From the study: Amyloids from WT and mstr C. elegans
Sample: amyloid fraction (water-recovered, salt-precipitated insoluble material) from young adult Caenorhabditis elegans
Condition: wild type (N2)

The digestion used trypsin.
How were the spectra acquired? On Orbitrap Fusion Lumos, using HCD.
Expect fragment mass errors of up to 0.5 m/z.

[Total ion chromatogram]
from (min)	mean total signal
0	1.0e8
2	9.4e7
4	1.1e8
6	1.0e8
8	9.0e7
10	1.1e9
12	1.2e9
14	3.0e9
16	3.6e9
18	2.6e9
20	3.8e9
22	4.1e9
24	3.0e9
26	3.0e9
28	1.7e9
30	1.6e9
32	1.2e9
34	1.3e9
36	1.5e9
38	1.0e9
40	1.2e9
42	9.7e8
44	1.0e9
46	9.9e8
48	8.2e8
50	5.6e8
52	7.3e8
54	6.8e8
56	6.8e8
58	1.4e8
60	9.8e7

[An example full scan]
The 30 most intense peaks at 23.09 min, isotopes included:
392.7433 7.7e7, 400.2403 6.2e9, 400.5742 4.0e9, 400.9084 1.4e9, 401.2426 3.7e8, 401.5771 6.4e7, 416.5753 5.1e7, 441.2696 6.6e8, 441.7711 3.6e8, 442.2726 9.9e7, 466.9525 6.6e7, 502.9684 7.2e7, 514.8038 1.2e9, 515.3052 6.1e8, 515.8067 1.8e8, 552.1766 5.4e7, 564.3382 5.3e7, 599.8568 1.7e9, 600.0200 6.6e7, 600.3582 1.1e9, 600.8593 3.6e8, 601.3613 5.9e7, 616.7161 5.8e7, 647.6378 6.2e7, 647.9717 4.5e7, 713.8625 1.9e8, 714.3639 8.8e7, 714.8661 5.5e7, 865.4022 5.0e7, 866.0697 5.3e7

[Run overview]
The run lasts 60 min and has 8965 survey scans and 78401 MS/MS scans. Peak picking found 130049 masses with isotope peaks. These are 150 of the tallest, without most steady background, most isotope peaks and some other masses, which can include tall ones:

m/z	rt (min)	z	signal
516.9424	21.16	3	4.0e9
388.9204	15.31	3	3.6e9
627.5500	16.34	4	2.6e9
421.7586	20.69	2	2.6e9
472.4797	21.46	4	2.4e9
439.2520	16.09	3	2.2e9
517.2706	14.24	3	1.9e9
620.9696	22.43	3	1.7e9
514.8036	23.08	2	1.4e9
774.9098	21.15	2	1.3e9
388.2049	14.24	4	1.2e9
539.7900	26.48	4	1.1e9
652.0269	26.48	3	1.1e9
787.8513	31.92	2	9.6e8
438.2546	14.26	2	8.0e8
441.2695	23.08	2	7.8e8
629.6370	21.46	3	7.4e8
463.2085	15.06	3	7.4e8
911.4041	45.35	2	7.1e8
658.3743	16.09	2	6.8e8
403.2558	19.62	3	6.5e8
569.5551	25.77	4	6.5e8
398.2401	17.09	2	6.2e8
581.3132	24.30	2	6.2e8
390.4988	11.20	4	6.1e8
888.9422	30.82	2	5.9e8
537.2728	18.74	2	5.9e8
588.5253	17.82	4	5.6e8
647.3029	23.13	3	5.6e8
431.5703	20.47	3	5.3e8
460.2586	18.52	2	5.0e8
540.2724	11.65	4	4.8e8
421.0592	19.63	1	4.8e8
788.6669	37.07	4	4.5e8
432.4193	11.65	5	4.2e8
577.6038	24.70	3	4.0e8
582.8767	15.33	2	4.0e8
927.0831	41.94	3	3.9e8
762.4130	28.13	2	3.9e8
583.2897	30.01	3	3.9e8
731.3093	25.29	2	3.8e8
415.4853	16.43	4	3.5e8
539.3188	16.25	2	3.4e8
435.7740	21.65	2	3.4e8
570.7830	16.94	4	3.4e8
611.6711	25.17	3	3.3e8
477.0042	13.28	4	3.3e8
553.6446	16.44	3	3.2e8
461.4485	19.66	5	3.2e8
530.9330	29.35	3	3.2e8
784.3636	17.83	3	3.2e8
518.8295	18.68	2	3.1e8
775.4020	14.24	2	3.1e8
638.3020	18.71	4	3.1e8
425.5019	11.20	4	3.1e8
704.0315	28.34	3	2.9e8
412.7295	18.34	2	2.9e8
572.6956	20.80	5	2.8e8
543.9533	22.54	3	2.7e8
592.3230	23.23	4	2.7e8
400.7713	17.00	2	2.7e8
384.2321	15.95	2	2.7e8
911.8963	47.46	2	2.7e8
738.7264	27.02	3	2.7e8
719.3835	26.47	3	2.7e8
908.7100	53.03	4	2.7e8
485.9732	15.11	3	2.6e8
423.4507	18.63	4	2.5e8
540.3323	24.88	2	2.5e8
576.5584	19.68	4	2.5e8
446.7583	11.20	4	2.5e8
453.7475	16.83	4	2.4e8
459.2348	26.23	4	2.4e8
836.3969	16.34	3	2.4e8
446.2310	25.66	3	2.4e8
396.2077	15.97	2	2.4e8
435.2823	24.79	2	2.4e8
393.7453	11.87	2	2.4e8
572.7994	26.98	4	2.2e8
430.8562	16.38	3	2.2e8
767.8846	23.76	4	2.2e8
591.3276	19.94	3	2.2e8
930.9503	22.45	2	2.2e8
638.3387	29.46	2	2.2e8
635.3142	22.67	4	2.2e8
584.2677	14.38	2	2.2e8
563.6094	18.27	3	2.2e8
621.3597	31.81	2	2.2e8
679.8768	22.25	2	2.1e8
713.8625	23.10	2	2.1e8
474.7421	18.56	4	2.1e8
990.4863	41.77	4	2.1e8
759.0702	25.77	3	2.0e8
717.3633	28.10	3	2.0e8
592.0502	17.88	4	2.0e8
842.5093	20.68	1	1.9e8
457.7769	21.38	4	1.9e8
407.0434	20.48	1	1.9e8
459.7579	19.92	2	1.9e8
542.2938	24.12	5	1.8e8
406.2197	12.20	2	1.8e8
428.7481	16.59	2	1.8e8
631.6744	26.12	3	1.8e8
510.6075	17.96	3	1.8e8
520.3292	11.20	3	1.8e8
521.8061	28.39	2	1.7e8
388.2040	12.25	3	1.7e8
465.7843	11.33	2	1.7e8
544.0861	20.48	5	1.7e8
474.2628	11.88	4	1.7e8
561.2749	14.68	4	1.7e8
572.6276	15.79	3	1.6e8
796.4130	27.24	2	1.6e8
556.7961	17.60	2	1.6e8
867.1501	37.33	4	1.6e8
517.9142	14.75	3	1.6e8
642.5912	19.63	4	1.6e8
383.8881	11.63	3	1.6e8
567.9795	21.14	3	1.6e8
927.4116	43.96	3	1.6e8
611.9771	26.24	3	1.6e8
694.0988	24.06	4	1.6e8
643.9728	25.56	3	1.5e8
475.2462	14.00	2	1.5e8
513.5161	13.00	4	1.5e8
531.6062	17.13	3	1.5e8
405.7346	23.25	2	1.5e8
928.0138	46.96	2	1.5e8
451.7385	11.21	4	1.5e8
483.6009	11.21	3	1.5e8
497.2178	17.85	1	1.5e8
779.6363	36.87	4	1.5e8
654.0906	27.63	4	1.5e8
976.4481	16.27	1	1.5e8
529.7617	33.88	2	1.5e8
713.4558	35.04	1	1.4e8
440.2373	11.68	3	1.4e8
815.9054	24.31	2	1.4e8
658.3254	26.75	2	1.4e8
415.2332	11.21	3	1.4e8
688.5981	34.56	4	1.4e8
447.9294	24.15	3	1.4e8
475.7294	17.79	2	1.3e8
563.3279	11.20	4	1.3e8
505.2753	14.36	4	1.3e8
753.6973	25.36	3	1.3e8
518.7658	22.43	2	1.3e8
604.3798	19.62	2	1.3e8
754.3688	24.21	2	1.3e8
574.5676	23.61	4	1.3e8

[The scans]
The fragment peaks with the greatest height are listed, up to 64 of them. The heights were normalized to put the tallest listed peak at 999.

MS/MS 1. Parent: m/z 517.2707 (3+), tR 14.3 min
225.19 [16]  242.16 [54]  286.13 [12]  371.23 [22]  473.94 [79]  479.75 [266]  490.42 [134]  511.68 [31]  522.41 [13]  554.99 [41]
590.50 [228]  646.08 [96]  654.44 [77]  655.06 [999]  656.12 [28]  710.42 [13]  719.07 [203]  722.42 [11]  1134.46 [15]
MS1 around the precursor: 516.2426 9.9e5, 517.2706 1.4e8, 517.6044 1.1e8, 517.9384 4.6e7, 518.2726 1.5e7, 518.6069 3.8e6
Match: LKEAETRAEFAER (99%)
Assigned peaks: {"b2+": 242.16, "b3+": 371.23, "y12+++": 479.75, "y8++": 490.42, "precursor-H2O+++": 511.68, "y9++": 554.99, "y10++": 590.50, "y11-H2O++": 646.08, "b6-H2O+": 654.44, "y11++": 655.06, "y12++": 719.07, "y6+": 722.42}

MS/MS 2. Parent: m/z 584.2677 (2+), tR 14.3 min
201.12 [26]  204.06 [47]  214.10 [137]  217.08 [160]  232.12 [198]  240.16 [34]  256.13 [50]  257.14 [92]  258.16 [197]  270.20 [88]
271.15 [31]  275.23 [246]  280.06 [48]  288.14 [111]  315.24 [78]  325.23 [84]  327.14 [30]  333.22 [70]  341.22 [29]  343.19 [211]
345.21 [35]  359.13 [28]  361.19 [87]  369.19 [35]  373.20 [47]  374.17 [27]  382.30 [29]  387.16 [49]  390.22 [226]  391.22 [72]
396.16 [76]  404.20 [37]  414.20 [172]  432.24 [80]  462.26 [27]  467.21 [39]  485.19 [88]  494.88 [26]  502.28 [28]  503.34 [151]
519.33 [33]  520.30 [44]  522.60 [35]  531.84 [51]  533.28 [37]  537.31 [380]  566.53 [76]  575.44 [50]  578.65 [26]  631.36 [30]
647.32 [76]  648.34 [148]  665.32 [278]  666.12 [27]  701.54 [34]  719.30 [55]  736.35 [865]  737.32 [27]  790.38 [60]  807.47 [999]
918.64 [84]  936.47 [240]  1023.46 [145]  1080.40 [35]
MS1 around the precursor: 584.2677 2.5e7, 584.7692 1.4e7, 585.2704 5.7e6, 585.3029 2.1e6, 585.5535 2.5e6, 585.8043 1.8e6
Match: SGSEAAQFDQK (99%)
Assigned peaks: {"a3+": 204.06, "b3-H2O+": 214.10, "b3+": 232.12, "y2-H2O+": 257.14, "y2-NH3+": 258.16, "y2+": 275.23, "b4-H2O+": 343.19, "b4+": 361.19, "y3-NH3+": 373.20, "y3+": 390.22, "y3+ 13C": 391.22, "b5-H2O+": 414.20, "b5+": 432.24, "b6-H2O+": 485.19, "b6+": 503.34, "y4-H2O+": 519.33, "y4-NH3+": 520.30, "y4+": 537.31, "precursor-H2O++": 575.44, "b7+": 631.36, "y5-H2O+": 647.32, "y5-NH3+": 648.34, "y5+": 665.32, "y6-NH3+": 719.30, "y6+": 736.35, "y6+ 13C": 737.32, "y7-NH3+": 790.38, "y7+": 807.47, "y8+": 936.47, "y9+": 1023.46}

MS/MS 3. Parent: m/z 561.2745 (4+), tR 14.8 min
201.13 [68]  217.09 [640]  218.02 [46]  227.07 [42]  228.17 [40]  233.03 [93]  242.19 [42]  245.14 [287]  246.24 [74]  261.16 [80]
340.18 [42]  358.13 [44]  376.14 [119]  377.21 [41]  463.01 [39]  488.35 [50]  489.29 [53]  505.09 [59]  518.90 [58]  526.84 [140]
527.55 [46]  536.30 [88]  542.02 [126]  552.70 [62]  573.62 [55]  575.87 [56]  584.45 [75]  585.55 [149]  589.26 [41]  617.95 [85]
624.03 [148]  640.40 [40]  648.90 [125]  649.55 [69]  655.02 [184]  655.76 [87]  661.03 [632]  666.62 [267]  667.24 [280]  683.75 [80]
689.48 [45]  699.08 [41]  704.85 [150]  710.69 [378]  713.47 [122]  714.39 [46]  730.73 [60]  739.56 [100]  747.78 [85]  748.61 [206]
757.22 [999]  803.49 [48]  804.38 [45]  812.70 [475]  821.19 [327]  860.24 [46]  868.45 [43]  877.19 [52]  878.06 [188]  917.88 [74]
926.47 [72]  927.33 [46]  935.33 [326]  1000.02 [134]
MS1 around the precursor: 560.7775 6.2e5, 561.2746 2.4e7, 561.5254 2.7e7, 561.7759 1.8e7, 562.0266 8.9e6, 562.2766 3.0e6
Match: LMEDLQSEEDKGNHQNKVK (99%)
Assigned peaks: {"a2+": 217.09, "b2-H2O+": 227.07, "b2+": 245.14, "y4+": 488.35, "b4+": 489.29, "y9++": 526.84, "y15+++ or b15+++": 585.55, "y16+++ or b16+++": 624.03, "y11++": 648.90, "b17+++ or y17+++": 666.62, "y18+++": 710.69, "y12++": 713.47, "y13++": 757.22, "y14++": 821.19, "y16++ or b16++": 935.33}

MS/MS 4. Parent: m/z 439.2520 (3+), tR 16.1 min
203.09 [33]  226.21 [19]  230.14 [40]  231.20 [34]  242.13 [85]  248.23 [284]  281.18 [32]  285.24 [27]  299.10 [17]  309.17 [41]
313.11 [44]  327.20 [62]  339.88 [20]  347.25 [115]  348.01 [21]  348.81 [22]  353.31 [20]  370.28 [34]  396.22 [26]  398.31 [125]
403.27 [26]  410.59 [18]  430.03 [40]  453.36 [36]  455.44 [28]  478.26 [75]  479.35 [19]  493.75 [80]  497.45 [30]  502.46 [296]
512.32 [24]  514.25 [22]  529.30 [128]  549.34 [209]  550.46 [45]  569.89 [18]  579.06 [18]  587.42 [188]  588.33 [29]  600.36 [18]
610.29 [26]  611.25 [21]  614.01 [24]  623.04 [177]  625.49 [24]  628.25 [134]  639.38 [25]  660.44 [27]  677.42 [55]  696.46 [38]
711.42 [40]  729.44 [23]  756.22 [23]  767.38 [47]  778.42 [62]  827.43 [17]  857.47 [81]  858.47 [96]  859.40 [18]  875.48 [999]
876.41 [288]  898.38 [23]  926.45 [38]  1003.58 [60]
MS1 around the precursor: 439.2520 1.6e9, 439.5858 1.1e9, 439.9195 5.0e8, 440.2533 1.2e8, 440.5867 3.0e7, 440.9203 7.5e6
Match: AAGLKPTQAMVTK (99%)
Assigned peaks: {"y2-H2O+": 230.14, "y2+": 248.23, "a4+": 285.24, "b4+": 313.11, "y3+": 347.25, "y4+": 478.26, "y4+ 13C": 479.35, "y9-NH3++ or y9-H2O++": 493.75, "y9++": 502.46, "y5+": 549.34, "y5+ 13C": 550.46, "y11++": 587.42, "y12++": 623.04, "b7+": 639.38, "y6+": 677.42, "b8+": 767.38, "y7+": 778.42, "y8-H2O+": 857.47, "y8-NH3+": 858.47, "y8-NH3+ 13C": 859.40, "y8+": 875.48, "y8+ 13C": 876.41, "y9+": 1003.58}

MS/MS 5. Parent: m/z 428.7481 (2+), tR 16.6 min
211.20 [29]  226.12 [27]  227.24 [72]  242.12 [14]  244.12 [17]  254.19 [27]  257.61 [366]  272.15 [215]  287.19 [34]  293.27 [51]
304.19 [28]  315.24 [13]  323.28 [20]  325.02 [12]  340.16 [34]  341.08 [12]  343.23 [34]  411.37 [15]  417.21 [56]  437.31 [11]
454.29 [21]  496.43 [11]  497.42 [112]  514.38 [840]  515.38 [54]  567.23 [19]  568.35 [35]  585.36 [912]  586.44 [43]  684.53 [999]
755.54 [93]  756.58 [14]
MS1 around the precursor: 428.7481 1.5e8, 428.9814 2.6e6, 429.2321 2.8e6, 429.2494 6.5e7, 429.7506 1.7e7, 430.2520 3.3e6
Match: TAVAPIER (99%)
Assigned peaks: {"b3-H2O+": 254.19, "y4++": 257.61, "b3+": 272.15, "y2-NH3+": 287.19, "y5++": 293.27, "y2+": 304.19, "b4+": 343.23, "y3+": 417.21, "y4-NH3+": 497.42, "y4+": 514.38, "y4+ 13C": 515.38, "y5-NH3+": 568.35, "y5+": 585.36, "y5+ 13C": 586.44, "y6+": 684.53, "y7+": 755.54, "y7+ 13C": 756.58}

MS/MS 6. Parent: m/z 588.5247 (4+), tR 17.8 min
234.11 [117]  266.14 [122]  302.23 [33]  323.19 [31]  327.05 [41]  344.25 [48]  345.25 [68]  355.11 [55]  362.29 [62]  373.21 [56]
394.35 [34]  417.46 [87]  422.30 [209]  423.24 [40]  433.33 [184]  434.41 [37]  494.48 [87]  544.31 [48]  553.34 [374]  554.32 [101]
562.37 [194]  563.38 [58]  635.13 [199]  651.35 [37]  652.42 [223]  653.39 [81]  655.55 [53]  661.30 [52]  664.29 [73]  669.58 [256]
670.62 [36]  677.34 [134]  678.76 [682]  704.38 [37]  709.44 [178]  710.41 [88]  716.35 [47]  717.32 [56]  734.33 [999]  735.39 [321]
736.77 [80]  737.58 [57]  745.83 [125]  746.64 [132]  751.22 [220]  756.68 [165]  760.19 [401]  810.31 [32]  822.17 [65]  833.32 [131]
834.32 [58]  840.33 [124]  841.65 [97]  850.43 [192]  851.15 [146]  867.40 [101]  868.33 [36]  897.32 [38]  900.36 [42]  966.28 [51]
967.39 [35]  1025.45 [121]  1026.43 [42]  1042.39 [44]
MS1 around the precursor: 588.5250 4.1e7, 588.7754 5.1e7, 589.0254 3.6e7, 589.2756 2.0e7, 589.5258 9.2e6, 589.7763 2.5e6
Match: HQGVMVGMGQKDSYVGDEAQSK (99%)
Assigned peaks: {"y2+": 234.11, "b2+": 266.14, "b3+": 323.19, "y3-H2O+": 344.25, "y3-NH3+": 345.25, "y3+": 362.29, "y8++": 417.46, "b4+": 422.30, "b4+ 13C": 423.24, "y4+": 433.33, "y4+ 13C": 434.41, "y5-H2O+": 544.31, "b5+": 553.34, "b5+ 13C": 554.32, "y5+": 562.37, "y5+ 13C": 563.38, "b12++": 635.13, "b6+": 652.42, "b6+ 13C": 653.39, "b13-H2O++": 669.58, "y6+": 677.34, "b13++": 678.76, "b7+": 709.44, "b7+ 13C": 710.41, "y7-H2O+": 716.35, "y7-NH3+": 717.32, "y7+": 734.33, "y7+ 13C": 735.39, "y14++": 756.68, "b14++": 760.19, "y8+": 833.32, "y8+ 13C": 834.32, "b8+": 840.33, "y16-H2O++": 841.65, "y16++": 850.43, "b9+": 897.32, "b10+": 1025.45, "b10+ 13C": 1026.43}

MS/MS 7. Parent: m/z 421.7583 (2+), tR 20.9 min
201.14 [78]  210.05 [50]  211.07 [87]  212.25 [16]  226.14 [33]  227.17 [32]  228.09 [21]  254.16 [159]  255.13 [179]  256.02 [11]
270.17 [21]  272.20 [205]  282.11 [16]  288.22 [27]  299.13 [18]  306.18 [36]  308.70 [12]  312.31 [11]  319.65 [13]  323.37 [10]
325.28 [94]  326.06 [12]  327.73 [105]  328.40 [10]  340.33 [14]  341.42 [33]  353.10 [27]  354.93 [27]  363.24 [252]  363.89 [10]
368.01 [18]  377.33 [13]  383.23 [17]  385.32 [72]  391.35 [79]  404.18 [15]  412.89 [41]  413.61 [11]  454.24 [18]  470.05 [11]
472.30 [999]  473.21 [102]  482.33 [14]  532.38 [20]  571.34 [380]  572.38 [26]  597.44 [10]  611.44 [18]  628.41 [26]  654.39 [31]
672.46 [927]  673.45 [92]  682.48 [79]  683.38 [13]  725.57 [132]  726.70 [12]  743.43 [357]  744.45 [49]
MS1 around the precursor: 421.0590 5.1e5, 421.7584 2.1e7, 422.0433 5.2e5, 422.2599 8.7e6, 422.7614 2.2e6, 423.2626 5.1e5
Match: VATVSLPR (99%)
Assigned peaks: {"b3-H2O+ or y2-H2O+": 254.16, "y2-NH3+ or b3-NH3+": 255.13, "y2+ or b3+": 272.20, "y6-H2O++": 327.73, "y7-H2O++": 363.24, "y3+": 385.32, "precursor-H2O++": 412.89, "y4+": 472.30, "y4+ 13C": 473.21, "y5+": 571.34, "y5+ 13C": 572.38, "y6-H2O+": 654.39, "y6+": 672.46, "y6+ 13C": 673.45, "y7+": 743.43, "y7+ 13C": 744.45}

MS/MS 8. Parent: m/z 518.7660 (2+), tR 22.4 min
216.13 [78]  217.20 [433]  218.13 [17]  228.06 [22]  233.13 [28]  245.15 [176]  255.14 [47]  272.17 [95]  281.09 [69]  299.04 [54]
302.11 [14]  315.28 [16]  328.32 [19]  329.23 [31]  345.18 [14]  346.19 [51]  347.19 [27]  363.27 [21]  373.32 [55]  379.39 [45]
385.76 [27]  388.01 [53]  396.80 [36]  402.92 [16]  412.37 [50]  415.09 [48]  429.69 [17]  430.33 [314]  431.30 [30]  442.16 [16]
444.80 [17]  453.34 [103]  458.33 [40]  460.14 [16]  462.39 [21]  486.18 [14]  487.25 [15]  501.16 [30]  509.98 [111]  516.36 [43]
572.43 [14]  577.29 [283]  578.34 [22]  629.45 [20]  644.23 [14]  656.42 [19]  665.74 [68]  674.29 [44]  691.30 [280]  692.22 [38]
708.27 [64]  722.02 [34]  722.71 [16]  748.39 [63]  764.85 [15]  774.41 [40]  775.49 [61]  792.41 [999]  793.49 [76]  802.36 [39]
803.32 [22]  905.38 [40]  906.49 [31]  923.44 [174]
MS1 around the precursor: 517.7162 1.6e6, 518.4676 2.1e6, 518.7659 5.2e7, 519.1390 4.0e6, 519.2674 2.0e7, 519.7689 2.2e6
Match: LMTNFGTPR (99%)
Assigned peaks: {"a2+": 217.20, "b2+": 245.15, "y2-NH3+": 255.14, "y2+": 272.17, "b3+": 346.19, "y3+": 373.32, "y7++": 396.80, "y4+": 430.33, "y4+ 13C": 431.30, "y8-H2O++": 453.34, "precursor-H2O++": 509.98, "y5+": 577.29, "y5+ 13C": 578.34, "y6-NH3+": 674.29, "y6+": 691.30, "y6+ 13C": 692.22, "b7-NH3+": 748.39, "y7-H2O+": 774.41, "y7+": 792.41, "y7+ 13C": 793.49, "y8-H2O+": 905.38, "y8+": 923.44}

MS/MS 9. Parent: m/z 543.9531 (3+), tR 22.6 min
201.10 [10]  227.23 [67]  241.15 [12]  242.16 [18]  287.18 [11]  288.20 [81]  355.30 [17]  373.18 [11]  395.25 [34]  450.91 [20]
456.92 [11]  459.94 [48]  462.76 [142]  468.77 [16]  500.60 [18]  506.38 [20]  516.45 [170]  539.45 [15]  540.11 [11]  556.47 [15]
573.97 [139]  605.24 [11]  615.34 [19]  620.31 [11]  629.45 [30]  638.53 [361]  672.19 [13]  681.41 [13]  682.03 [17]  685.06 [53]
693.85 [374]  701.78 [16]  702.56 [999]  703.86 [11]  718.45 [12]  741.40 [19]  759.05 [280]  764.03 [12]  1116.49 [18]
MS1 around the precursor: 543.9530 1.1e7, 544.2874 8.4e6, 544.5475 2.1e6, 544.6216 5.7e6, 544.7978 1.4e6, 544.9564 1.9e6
Match: LLQEDLESERELR (99%)
Assigned peaks: {"b2+": 227.23, "y2+": 288.20, "y6++": 395.25, "y7-H2O++": 450.91, "y7++": 459.94, "y11-H2O+++": 462.76, "y12+++": 506.38, "y8++": 516.45, "y9++": 573.97, "y10-H2O++": 629.45, "y10++": 638.53, "y5+ or y11++": 702.56, "y12++": 759.05}

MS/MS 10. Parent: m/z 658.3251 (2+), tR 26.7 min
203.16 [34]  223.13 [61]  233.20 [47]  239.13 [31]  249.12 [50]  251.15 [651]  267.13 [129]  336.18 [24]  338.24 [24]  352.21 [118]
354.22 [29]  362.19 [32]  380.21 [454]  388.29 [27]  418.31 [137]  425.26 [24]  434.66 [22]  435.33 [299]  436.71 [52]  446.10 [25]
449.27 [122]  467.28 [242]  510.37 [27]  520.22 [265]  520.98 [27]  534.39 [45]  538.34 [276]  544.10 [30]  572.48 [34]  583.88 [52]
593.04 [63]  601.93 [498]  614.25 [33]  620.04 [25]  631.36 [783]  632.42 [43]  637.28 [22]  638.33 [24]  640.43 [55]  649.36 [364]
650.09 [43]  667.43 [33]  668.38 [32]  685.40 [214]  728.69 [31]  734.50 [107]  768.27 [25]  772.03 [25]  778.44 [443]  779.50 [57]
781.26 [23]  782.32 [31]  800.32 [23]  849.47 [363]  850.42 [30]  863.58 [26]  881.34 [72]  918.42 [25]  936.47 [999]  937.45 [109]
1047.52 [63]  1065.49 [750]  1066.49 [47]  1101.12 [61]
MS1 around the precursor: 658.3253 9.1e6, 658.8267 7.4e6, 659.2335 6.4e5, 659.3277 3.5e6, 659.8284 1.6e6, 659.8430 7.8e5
Match: (+42.01)-AHESAFPVPYR (99%)
Assigned peaks: {"a2+": 223.13, "b2-H2O+": 233.20, "b2+": 251.15, "y2+": 338.24, "a3+": 352.21, "b3-H2O+": 362.19, "b3+": 380.21, "y3-NH3+": 418.31, "y7++": 425.26, "y3+": 435.33, "b4-H2O+": 449.27, "b4+": 467.28, "b5-H2O+": 520.22, "y4+": 534.39, "b5+": 538.34, "y10++": 601.93, "y5+": 631.36, "y5+ 13C": 632.42, "precursor-H2O++": 649.36, "b6-H2O+": 667.43, "b6+": 685.40, "y6+": 778.44, "y6+ 13C": 779.50, "b7+": 782.32, "y7+": 849.47, "y7+ 13C": 850.42, "b8-H2O+": 863.58, "b8+": 881.34, "y8-H2O+": 918.42, "y8+": 936.47, "y8+ 13C": 937.45, "y9-H2O+": 1047.52, "y9+": 1065.49, "y9+ 13C": 1066.49}

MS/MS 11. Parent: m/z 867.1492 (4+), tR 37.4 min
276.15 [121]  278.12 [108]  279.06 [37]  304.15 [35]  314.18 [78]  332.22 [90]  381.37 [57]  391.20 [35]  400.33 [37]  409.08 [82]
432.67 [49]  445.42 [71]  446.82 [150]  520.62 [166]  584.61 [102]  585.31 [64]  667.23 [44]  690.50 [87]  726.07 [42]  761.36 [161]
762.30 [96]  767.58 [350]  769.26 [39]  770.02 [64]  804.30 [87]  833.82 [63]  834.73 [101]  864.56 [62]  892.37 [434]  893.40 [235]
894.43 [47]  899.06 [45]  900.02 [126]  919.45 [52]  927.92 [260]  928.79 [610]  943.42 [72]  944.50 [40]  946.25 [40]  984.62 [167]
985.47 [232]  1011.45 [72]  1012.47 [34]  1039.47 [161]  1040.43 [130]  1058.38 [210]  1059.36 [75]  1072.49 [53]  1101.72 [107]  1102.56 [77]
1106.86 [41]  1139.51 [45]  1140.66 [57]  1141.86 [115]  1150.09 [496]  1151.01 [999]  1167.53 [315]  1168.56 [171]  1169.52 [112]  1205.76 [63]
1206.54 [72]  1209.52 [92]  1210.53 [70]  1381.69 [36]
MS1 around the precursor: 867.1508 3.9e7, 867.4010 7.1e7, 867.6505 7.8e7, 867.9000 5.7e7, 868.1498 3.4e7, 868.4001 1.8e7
Match: FRC(+57.02)PEAMFQPSFLGMESAGIHETSYNSIMK (99%)
Assigned peaks: {"a2+": 276.15, "y2+": 278.12, "b2+": 304.15, "b6++": 381.37, "y3+": 391.20, "b7++": 446.82, "b8++": 520.62, "b9++": 584.61, "y12++ or b5+": 690.50, "y13++": 726.07, "b6+": 761.36, "b6+ 13C": 762.30, "y15++": 833.82, "b7+": 892.37, "b7+ 13C": 893.40, "y17++": 927.92, "y8+": 943.42, "y8+ 13C": 944.50, "y18++": 984.62, "a8+": 1011.45, "b8+": 1039.47, "b8+ 13C": 1040.43, "y19++": 1058.38, "y20++": 1101.72, "a9+": 1139.51, "y21++": 1150.09, "b9+": 1167.53, "b9+ 13C": 1168.56, "y10+": 1209.52, "y10+ 13C": 1210.53}

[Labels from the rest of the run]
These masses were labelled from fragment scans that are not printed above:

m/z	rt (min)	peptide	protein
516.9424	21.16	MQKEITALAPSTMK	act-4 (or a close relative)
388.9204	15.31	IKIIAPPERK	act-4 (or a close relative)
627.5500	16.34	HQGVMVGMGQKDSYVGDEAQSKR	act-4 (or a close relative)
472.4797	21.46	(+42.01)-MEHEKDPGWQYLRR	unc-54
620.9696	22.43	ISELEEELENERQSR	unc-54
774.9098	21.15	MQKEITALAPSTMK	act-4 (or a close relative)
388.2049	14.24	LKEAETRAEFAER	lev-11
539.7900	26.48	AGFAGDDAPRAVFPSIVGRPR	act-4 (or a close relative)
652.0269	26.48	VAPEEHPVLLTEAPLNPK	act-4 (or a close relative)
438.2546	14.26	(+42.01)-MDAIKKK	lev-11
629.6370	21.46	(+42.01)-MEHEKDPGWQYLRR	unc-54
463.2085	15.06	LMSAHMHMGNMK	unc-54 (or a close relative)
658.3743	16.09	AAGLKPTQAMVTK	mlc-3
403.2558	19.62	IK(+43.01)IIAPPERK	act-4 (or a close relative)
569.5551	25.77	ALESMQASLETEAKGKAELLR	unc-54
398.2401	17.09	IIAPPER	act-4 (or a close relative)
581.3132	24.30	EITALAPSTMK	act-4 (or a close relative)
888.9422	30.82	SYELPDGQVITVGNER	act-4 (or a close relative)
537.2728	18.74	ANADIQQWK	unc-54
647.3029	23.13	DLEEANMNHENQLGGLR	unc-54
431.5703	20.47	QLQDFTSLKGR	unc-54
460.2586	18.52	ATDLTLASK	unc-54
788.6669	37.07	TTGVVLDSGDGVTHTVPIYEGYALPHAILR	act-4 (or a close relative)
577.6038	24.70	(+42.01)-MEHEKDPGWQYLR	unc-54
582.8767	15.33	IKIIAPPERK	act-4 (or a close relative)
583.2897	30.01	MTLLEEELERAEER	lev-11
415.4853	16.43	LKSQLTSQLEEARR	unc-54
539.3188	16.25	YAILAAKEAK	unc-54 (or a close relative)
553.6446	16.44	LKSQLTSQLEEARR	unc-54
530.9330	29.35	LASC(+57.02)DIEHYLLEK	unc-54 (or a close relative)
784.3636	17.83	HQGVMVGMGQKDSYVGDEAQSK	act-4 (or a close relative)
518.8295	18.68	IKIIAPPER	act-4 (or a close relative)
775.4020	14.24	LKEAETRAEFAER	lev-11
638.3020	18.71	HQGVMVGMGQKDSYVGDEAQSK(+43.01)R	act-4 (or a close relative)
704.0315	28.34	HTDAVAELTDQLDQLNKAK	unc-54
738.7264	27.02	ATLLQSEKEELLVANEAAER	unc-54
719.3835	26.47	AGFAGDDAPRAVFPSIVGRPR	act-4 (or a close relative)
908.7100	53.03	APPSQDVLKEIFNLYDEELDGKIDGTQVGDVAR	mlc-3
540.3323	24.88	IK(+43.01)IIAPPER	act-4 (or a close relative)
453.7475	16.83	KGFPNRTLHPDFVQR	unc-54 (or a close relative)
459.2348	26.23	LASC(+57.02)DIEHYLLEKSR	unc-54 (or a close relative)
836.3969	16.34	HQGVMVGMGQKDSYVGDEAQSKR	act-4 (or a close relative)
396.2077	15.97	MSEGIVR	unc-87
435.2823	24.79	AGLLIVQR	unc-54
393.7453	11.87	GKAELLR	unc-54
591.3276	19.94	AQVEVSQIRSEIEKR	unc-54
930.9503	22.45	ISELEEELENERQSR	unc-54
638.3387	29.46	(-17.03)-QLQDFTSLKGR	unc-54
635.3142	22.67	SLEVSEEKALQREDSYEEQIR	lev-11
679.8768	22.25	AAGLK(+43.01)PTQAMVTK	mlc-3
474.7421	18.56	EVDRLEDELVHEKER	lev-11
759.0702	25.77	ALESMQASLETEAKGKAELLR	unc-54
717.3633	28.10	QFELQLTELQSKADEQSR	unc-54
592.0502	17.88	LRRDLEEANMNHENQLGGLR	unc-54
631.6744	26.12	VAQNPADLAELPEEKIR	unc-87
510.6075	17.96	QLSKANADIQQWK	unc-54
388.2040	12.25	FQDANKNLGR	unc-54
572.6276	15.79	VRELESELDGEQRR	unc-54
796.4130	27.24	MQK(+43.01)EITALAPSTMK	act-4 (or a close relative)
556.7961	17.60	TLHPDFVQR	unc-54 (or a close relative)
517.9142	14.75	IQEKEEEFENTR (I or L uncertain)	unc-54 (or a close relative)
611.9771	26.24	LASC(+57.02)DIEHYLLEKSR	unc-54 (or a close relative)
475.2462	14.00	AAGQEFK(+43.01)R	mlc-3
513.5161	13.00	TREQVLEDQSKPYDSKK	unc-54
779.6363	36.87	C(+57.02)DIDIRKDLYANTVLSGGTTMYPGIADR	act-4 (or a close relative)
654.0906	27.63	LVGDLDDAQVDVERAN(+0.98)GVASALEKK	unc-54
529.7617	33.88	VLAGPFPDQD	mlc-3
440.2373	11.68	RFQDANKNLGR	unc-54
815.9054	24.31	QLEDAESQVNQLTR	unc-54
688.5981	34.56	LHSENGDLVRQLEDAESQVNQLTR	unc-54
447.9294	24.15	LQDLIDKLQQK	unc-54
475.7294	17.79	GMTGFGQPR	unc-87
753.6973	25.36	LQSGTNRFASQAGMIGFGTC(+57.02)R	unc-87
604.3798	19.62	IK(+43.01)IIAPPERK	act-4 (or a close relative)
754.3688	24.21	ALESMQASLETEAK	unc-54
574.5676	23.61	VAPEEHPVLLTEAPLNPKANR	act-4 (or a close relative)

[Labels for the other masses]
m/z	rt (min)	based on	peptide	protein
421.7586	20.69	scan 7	VATVSLPR	Trypsin (P00761) of Sus scrofa, a contaminant
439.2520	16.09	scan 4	AAGLKPTQAMVTK	mlc-3
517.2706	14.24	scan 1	LKEAETRAEFAER	lev-11
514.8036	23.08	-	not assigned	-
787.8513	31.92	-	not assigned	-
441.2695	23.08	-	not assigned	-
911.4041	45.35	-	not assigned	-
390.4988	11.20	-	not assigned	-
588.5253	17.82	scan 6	HQGVMVGMGQKDSYVGDEAQSK	act-4 (or a close relative)
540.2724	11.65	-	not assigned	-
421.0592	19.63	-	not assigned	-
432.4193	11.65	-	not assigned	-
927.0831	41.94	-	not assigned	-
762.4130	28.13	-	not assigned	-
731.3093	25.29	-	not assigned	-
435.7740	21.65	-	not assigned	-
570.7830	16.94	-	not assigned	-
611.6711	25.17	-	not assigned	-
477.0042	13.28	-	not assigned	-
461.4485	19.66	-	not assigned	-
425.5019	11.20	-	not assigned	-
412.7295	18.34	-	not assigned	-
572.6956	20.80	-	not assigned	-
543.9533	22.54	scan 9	LLQEDLESERELR	unc-15
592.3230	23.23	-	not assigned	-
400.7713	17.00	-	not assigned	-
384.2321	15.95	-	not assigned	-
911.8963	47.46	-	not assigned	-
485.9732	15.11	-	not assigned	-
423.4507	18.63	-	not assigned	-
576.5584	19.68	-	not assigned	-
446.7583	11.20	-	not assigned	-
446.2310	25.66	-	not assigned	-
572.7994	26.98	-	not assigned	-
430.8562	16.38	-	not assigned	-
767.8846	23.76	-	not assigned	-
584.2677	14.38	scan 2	SGSEAAQFDQK	mlc-1 (or a close relative)
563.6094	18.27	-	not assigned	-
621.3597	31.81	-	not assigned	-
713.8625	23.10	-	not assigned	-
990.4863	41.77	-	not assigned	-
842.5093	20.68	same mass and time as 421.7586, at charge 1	VATVSLPR	Trypsin (P00761) of Sus scrofa, a contaminant
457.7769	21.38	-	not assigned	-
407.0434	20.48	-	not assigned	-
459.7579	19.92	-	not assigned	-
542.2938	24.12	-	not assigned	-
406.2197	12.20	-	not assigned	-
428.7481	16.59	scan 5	TAVAPIER	ant-1.1
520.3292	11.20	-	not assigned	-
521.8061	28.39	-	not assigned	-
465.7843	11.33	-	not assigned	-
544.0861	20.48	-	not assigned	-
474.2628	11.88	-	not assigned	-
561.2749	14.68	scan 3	LMEDLQSEEDKGNHQNKVK	unc-54
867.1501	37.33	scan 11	FRC(+57.02)PEAMFQPSFLGMESAGIHETSYNSIMK	act-1
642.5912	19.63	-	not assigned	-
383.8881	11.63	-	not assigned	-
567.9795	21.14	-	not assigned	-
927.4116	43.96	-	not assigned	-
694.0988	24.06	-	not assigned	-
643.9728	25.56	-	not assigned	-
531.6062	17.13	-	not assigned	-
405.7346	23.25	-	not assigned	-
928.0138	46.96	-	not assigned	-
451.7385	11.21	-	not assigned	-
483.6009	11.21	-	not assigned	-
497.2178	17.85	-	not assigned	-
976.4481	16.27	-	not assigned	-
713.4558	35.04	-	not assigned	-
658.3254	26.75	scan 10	(+42.01)-AHESAFPVPYR	lec-2
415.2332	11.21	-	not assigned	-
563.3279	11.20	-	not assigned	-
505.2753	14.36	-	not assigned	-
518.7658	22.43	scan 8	LMTNFGTPR	unc-87

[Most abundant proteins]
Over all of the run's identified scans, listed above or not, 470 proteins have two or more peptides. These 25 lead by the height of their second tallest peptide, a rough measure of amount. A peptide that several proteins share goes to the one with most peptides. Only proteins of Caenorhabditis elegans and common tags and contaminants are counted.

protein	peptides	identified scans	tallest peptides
Actin-4 (act-4, P10986) (or a close relative)	108	673	6.2e9 4.0e9 3.8e9
Myosin-4 (unc-54, P02566)	322	1248	2.4e9 1.7e9 7.4e8
Tropomyosin isoforms a/b/d/f (lev-11, Q22866)	35	111	1.9e9 8.0e8 3.9e8
Myosin, essential light chain (mlc-3, P53014)	21	104	2.2e9 2.7e8 1.5e8
Protein unc-87 (unc-87, P37806)	88	197	2.4e8 2.2e8 1.8e8
Paramyosin (unc-15, P10567)	60	121	2.7e8 1.3e8 8.3e7
Probable histone H2B 3 (his-41, Q27484) (or a close relative)	14	40	1.7e8 1.3e8 4.0e7
Myosin-3 (myo-3, P12844)	171	366	1.2e8 1.2e8 1.1e8
Large ribosomal subunit protein uL13 (rpl-13A, Q27389)	17	24	1.3e8 1.0e8 3.5e7
Large ribosomal subunit protein eL18 (rpl-18, O45946)	15	34	1.2e8 9.7e7 2.7e7
Uncharacterized protein (tag-18, Q22508)	26	40	1.2e8 9.4e7 8.5e7
Probable voltage-dependent anion-selective channel (vdac-1, Q21752)	26	50	1.1e8 8.0e7 7.1e7
Small ribosomal subunit protein uS5 (rps-2, P51403)	25	45	9.9e7 7.1e7 5.4e7
Calponin-like protein OV9M (clik-1, Q23050)	47	99	8.4e7 7.0e7 6.2e7
ADP/ATP translocase (ant-1.1, O45865)	30	56	1.8e8 7.0e7 6.3e7
Histone H2A (his-3, P09588)	6	8	9.4e7 7.0e7 2.1e7
Myosin regulatory light chain 1 (mlc-1, P19625)	16	28	2.2e8 6.6e7 5.0e7
Small ribosomal subunit protein uS7 (rps-5, P49041)	19	30	6.8e7 6.3e7 2.1e7
Histone H3.3 type 1 (his-71, Q10453) (or a close relative)	10	15	9.0e7 5.9e7 4.8e7
Large ribosomal subunit protein uL4 (rpl-4, O02056)	44	81	7.2e7 5.8e7 4.9e7
Small ribosomal subunit protein uS13 (rps-18, O18240)	10	19	6.6e7 5.5e7 3.0e7
Large ribosomal subunit protein uL3 (rpl-3, P50880)	40	81	5.2e7 5.2e7 5.0e7
Large ribosomal subunit protein eL20 (rpl-18A, O44480)	15	20	8.3e7 5.0e7 2.1e7
Small ribosomal subunit protein eS8 (rps-8, P48156)	23	52	5.1e7 4.5e7 3.9e7
Large ribosomal subunit protein uL16 (rpl-10L, Q09533)	23	43	5.2e7 4.5e7 3.8e7